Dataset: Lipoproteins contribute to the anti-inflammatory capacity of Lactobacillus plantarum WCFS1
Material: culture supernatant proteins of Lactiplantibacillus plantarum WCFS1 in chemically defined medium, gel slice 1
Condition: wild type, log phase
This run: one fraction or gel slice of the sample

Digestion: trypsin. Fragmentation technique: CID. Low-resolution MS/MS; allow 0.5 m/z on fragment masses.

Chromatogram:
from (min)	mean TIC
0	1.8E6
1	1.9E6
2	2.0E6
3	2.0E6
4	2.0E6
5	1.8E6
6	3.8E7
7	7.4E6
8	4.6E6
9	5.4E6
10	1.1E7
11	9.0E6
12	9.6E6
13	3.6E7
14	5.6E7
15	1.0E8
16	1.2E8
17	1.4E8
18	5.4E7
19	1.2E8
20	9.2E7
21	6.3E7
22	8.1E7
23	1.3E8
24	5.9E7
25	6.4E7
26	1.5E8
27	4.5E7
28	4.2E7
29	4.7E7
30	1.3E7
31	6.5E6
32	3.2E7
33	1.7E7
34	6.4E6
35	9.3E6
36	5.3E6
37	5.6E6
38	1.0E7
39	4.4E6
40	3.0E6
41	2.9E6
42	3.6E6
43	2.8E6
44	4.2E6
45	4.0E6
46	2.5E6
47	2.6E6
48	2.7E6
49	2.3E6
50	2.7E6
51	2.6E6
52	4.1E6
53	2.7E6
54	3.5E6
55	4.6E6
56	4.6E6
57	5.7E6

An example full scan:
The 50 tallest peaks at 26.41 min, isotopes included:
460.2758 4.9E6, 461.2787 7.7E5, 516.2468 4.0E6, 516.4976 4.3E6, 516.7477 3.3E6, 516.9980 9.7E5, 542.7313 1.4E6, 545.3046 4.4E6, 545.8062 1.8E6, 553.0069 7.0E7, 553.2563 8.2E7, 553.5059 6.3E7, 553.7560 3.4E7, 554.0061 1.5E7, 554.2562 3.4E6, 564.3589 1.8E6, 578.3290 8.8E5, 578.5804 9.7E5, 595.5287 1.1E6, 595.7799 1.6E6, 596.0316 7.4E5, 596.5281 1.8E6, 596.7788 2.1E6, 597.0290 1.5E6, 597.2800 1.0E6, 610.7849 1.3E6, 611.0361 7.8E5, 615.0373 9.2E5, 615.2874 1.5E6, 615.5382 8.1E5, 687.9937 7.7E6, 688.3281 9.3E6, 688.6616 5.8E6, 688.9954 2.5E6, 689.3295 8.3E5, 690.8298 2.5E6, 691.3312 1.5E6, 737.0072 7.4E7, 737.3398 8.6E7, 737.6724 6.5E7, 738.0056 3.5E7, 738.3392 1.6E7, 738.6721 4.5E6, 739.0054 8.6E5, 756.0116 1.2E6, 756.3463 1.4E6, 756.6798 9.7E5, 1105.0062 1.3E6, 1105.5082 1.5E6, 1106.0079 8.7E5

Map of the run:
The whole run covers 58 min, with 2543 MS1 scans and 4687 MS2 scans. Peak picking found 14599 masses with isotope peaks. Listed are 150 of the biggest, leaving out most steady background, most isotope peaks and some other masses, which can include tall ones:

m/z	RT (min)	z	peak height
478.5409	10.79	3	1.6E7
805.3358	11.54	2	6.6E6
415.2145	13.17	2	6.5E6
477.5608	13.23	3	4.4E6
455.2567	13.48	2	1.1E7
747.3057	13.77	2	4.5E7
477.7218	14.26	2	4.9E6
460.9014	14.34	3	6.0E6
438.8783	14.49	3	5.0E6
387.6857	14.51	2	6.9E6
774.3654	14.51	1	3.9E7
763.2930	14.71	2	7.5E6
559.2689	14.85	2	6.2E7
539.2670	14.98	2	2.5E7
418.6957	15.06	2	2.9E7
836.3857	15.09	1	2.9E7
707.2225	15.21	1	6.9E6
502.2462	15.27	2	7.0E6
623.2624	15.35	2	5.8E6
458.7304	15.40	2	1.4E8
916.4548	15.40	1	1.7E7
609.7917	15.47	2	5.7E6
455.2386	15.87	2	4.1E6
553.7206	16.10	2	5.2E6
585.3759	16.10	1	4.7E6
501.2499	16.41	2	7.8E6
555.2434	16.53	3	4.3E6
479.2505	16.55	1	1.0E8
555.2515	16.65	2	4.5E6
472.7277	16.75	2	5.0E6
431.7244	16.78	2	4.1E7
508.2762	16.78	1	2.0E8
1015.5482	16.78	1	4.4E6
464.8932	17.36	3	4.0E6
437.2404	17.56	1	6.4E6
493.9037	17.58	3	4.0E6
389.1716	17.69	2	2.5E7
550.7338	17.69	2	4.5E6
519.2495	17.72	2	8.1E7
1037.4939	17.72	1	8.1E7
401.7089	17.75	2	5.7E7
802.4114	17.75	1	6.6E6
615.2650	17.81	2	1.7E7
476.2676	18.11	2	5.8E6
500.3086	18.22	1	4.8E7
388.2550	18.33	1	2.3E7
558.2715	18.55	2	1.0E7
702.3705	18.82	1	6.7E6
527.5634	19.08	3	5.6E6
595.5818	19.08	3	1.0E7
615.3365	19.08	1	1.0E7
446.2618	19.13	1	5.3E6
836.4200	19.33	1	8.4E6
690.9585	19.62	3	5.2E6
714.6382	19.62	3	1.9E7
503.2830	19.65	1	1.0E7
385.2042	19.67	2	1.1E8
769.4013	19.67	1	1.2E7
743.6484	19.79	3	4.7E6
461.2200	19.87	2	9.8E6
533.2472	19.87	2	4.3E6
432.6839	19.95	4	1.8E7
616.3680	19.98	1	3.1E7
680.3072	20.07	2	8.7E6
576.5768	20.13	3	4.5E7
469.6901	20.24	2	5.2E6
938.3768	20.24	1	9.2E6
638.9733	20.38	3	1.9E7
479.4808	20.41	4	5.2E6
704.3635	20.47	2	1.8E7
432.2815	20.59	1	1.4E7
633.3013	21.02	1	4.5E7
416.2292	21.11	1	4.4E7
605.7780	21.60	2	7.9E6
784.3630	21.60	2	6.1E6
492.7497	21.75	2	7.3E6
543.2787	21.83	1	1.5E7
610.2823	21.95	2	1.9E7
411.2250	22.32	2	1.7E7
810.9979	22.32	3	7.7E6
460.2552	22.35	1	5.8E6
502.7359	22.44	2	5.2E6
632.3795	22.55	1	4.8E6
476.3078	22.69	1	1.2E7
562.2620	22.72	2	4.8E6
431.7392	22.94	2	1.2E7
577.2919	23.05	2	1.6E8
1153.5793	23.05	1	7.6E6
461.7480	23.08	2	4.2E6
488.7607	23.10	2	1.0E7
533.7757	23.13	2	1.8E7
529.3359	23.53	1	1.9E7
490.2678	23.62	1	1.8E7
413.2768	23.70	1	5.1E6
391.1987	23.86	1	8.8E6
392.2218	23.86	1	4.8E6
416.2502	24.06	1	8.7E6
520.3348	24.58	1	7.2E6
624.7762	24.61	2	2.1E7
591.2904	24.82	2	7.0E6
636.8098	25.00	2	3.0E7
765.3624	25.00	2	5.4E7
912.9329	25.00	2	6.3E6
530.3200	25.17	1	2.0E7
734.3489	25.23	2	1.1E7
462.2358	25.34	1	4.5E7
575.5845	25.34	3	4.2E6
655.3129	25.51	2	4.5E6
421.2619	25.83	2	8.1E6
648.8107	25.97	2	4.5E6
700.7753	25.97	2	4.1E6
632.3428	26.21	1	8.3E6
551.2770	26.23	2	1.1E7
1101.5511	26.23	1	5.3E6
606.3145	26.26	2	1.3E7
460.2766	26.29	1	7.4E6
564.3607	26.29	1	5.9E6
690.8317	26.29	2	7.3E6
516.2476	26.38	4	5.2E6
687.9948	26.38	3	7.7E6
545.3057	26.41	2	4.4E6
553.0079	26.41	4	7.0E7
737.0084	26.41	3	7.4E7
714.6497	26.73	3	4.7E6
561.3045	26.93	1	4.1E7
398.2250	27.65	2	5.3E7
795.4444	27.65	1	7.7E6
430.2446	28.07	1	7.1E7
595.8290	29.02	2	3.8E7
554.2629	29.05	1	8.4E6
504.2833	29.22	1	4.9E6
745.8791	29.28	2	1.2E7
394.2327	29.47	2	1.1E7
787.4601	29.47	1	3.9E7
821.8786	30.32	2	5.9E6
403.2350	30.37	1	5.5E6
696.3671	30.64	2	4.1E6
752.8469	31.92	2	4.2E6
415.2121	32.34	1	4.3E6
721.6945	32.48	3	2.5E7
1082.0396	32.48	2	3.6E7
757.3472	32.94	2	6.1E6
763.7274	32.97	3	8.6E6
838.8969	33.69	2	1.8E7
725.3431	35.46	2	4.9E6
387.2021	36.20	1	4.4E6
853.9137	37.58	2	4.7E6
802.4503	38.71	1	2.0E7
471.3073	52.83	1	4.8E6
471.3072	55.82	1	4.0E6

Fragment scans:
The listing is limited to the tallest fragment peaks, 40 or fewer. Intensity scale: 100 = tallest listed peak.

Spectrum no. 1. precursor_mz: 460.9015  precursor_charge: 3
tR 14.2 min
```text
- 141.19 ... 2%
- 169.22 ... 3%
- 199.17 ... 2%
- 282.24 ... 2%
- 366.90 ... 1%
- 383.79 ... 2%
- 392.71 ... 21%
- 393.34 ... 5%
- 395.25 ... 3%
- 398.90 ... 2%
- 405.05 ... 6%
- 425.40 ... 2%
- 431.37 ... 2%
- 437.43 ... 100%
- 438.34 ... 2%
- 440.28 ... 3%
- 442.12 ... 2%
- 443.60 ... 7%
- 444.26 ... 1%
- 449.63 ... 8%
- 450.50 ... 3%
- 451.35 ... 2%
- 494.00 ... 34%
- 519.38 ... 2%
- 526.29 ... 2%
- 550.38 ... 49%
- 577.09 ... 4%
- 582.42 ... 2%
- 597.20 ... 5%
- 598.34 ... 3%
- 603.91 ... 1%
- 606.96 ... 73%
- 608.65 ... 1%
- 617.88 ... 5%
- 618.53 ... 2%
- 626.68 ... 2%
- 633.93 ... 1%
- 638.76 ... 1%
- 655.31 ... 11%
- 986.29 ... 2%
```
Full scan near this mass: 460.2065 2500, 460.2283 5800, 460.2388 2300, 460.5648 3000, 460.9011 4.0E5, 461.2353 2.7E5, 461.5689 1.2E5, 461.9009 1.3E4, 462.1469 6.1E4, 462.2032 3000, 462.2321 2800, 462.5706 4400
ID: NNDYWDKKAVK - good
Peak identities: 437.43 [y_7 2+], 577.09 [y_9 2+], 617.88 [b_10 2+]

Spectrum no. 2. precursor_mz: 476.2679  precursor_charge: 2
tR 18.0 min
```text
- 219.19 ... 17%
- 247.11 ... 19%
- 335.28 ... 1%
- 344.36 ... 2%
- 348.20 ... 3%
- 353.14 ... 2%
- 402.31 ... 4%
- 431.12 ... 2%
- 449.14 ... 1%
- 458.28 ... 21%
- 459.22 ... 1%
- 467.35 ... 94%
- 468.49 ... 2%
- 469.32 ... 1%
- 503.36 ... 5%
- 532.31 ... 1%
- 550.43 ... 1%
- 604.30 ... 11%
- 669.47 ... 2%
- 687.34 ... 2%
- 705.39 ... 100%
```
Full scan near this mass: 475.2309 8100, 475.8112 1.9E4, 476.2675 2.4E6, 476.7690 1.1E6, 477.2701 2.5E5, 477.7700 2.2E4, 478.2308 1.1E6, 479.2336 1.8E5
ID: FVTTTNIR - firm
Peak identities: 402.31 [y_3], 503.36 [y_4], 604.30 [y_5], 705.39 [y_6], 353.14 [y_6 2+], 247.11 [b_2], 348.20 [b_3], 431.12 [b_4-H2O], 219.19 [a_2], 467.35 [parent-H2O 2+]

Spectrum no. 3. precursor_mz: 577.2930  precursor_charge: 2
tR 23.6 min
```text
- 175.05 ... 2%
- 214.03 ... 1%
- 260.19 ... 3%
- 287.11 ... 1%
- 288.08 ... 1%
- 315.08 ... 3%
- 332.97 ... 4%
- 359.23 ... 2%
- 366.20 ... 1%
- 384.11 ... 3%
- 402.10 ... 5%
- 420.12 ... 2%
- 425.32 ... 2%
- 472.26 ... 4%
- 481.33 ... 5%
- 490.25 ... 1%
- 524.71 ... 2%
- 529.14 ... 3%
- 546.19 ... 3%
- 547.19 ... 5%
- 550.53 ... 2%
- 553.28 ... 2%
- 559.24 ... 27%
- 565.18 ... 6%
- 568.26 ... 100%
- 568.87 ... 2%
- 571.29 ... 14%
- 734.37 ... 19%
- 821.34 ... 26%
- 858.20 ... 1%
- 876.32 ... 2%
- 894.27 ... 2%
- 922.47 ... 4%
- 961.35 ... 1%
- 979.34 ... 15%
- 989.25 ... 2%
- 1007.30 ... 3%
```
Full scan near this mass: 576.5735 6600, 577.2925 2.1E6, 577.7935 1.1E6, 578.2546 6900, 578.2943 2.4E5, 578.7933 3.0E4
ID: SSGTSYPDVLK - firm
Peak identities: 260.19 [y_2], 359.23 [y_3], 571.29 [y_5], 734.37 [y_6], 821.34 [y_7], 922.47 [y_8], 979.34 [y_9], 175.05 [b_2], 332.97 [b_4], 420.12 [b_5], 894.27 [b_9], 1007.30 [b_10], 553.28 [y_5-H2O], 481.33 [y_9-H2O 2+], 214.03 [b_3-H2O], 315.08 [b_4-H2O], 402.10 [b_5-H2O], 565.18 [b_6-H2O], 876.32 [b_9-H2O], 989.25 [b_10-H2O], 568.26 [parent-H2O 2+]

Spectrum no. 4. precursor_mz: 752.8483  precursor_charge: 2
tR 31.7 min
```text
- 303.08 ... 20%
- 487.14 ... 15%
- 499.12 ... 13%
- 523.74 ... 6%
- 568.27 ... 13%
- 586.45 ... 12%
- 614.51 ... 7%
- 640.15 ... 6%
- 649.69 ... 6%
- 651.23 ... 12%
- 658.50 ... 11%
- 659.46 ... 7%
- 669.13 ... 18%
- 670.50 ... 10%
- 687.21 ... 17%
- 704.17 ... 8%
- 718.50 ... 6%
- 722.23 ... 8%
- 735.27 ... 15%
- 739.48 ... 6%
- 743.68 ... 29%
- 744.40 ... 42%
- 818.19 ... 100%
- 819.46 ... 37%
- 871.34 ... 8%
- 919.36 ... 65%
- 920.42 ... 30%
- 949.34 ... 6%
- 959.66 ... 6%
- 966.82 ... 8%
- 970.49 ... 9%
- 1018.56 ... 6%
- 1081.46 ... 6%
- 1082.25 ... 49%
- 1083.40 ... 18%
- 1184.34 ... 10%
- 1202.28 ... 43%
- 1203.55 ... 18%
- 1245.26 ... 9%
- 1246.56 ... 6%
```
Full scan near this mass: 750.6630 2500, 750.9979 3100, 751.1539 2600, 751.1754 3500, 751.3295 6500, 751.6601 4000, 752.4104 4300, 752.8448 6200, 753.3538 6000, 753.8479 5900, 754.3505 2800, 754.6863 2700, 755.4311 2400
ID: STAYYTPSFAIHM[Oxidation] - firm
Peak identities: 303.08 [y_2], 487.14 [y_4], 818.19 [y_7], 919.36 [y_8], 1082.25 [y_9], 1245.26 [y_10], 586.45 [b_5], 687.21 [b_6], 871.34 [b_8], 1018.56 [b_9], 1202.28 [b_11], 670.50 [b_12 2+], 649.69 [y_11-H2O 2+], 568.27 [b_5-H2O], 669.13 [b_6-H2O], 1184.34 [b_11-H2O], 743.68 [parent-H2O 2+], 920.42 [y_8 iso1], 1083.40 [y_9 iso1]

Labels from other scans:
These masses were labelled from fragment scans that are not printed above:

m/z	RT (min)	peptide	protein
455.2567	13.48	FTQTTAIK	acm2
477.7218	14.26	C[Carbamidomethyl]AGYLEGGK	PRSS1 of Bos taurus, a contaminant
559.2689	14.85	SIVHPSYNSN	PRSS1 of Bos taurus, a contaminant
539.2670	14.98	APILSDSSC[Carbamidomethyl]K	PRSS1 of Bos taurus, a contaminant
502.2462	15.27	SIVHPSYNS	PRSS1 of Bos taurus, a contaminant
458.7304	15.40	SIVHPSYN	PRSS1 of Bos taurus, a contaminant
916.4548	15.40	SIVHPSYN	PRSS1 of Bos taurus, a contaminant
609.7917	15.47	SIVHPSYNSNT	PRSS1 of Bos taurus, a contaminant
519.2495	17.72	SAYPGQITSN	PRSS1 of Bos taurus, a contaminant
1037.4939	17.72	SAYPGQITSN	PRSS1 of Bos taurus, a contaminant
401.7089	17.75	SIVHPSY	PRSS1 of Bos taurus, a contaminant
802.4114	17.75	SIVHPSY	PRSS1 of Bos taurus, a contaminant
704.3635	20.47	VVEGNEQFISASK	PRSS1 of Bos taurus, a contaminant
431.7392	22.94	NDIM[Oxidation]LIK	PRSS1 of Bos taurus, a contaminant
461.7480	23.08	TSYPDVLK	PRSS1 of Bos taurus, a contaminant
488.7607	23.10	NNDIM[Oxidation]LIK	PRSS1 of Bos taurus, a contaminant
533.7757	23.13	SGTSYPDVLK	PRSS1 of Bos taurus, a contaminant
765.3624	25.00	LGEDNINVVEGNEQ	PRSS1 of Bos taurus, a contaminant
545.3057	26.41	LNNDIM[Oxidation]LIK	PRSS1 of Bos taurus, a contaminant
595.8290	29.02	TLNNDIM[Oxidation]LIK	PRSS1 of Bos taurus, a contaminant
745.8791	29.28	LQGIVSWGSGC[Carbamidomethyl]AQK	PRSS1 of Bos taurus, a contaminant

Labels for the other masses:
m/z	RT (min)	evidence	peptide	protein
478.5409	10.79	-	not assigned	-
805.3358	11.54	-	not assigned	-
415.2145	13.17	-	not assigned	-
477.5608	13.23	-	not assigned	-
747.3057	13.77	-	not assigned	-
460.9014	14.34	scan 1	NNDYWDKKAVK	oppA
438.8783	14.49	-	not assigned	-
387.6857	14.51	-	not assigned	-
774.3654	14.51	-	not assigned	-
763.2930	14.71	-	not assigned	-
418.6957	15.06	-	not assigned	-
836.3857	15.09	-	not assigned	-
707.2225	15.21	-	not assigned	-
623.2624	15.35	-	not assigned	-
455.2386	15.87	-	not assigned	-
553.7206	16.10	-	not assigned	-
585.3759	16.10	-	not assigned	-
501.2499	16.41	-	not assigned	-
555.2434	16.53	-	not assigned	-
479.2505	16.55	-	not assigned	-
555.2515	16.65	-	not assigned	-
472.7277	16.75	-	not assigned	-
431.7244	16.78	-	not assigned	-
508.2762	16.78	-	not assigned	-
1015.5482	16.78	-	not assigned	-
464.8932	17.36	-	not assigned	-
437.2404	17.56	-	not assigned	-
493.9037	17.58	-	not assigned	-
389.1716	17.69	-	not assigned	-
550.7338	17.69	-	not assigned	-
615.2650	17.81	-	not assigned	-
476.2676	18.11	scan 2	FVTTTNIR	acm2
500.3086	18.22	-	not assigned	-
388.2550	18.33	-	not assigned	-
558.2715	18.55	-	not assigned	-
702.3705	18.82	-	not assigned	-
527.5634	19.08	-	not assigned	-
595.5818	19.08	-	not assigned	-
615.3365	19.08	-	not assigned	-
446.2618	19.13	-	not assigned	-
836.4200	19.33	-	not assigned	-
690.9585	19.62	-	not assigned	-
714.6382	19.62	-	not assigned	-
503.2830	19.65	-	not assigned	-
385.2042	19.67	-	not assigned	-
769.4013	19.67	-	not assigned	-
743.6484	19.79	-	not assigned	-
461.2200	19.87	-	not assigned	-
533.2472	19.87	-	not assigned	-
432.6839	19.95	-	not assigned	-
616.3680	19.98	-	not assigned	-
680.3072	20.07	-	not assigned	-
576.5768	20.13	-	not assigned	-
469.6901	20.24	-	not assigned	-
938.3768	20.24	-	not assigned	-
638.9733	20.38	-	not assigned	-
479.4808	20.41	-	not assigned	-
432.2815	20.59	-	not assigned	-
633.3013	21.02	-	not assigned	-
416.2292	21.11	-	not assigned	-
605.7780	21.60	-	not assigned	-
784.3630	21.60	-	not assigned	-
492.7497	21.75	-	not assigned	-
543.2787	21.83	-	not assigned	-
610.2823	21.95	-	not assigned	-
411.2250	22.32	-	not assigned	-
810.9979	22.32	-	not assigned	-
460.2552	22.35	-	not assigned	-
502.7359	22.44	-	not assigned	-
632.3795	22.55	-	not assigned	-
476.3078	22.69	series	probably an ethoxylated polymer, in a series with steps of C2H4O	-
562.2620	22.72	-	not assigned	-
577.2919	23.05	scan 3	SSGTSYPDVLK	PRSS1 of Bos taurus, a contaminant
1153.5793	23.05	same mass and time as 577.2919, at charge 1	SSGTSYPDVLK	PRSS1 of Bos taurus, a contaminant
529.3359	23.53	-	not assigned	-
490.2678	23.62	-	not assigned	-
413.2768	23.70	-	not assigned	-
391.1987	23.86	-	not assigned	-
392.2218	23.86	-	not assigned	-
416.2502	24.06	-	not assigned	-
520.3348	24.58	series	probably an ethoxylated polymer, in a series with steps of C2H4O	-
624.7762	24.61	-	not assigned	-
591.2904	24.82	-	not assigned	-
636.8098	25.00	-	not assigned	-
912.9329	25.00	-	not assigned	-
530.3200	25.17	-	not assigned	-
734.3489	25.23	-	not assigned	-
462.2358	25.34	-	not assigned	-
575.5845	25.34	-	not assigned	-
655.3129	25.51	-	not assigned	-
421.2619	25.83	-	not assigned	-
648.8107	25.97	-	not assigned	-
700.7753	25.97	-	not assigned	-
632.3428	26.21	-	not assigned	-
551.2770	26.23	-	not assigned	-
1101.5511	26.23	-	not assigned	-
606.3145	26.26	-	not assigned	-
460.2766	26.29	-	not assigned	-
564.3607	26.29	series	probably an ethoxylated polymer, in a series with steps of C2H4O	-
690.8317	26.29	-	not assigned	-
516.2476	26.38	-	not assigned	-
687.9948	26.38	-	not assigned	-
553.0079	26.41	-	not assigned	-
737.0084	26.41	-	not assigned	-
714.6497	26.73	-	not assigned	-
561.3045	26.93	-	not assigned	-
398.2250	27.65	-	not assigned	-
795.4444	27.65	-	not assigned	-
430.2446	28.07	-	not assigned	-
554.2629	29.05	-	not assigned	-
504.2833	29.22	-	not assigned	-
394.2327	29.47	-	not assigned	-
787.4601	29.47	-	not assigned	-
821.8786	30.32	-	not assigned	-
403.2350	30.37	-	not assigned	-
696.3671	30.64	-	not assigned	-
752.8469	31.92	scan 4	STAYYTPSFAIHM[Oxidation]	Extracellular protein,gamma-D-glutamate-meso-diaminopimelate muropeptidase (F9UUA0)
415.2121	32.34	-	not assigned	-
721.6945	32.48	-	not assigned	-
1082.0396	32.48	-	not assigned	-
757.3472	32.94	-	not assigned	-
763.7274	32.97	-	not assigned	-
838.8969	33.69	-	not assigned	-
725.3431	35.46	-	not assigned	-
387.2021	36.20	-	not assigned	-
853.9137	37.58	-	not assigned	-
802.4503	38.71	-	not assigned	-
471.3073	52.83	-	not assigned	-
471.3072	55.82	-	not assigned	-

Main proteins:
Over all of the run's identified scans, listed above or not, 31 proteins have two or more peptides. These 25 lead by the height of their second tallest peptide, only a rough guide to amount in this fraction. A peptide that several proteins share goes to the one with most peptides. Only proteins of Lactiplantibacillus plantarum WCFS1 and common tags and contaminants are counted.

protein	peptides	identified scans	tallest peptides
Serine protease 1 (PRSS1, P00760, Bos taurus), a common contaminant	60	96	1.6E8 1.4E8 8.1E7
Cell wall hydrolase/muramidase (acm2, F9URD9)	32	42	1.1E7 5.8E6 3.2E6
Extracellular transglycosylase, with LysM peptidoglycan binding domain (lp_2847, F9URU9)	9	11	3.7E6 2.1E6 1.0E5
Extracellular transglycosylase, with LysM peptidoglycan binding domain (lp_3014, F9USE1)	3	4	2.3E6 1.4E6 1.4E4
Keratin, type I cytoskeletal 10 (KRT10, P13645, Homo sapiens), a common contaminant	20	23	1.4E6 1.2E6 6.8E5
Keratin, type II cytoskeletal 1 (KRT1, P04264, Homo sapiens), a common contaminant	41	46	2.0E6 1.1E6 1.0E6
Extracellular protein,gamma-D-glutamate-meso-diaminopimelate muropeptidase (lp_3421, F9UUA0)	10	15	4.2E6 9.5E5 8.7E5
Putative cell wall hydrolase LytN (LPJSA22_03333, A0A1E3KPR1)	8	12	2.7E6 8.4E5 1.2E5
Oligopeptide ABC transporter, substrate binding protein (oppA, F9UN51)	41	47	6.0E6 6.8E5 4.9E5
Keratin, type I cytoskeletal 9 (KRT9, P35527, Homo sapiens), a common contaminant	20	23	9.3E5 4.4E5 2.8E5
Lipoprotein, FMN-binding protein (lp_1070, F9UMN8)	6	8	9.2E5 3.3E5 1.2E5
Keratin, type II cytoskeletal 2 epidermal (KRT2, P35908, Homo sapiens), a common contaminant	22	23	3.0E5 2.6E5 1.1E5
Adherence protein, chitin-binding domain (lp_1697, F9UP60)	7	8	6.2E5 2.5E5 6.8E4
Cystine ABC transporter, substrate binding protein (lp_3209, F9UTB5)	7	7	1.2E5 1.0E5 2.7E4
Extracellular protein, cell-wall anchored (lp_2145, F9UQ85)	2	2	4.3E5 9.7E4
Foldase protein PrsA 1 (prsA1, Q88X05)	7	7	8.9E4 8.3E4 5.3E4
Glyceraldehyde-3-phosphate dehydrogenase (gapB, F9UM10)	4	4	2.8E5 3.3E4 2.2E4
Beta-lactoglobulin (LGB, P02754, Bos taurus), a common contaminant	6	6	9.0E4 3.0E4 1.7E4
Keratin, type II cytoskeletal 5 (KRT5, P13647, Homo sapiens), a common contaminant	3	3	6.2E4 2.6E4 1.8E4
Keratin, type I cytoskeletal 14 (KRT14, P02533, Homo sapiens), a common contaminant	2	2	3.4E4 1.7E4
Cell surface protein, CscB family (lp_3412, F9UU91)	5	5	3.1E4 1.5E4 1.3E4
Albumin (ALB, P02769, Bos taurus), a common contaminant	3	3	1.6E4 1.2E4 9400
Hornerin (HRNR, Q86YZ3, Homo sapiens), a common contaminant	4	4	1.2E4 1.1E4 3400
Cell surface protein, LPXTG-motif cell wall anchor (lp_2925, F9US12)	3	3	1.7E4 1.1E4 6900
Extracellular protein, NlpC/P60 family,gamma-D-glutamate-meso-diaminopimelate muropeptidase (lp_2162, F9UQA0)	5	6	7.3E4 9500 7000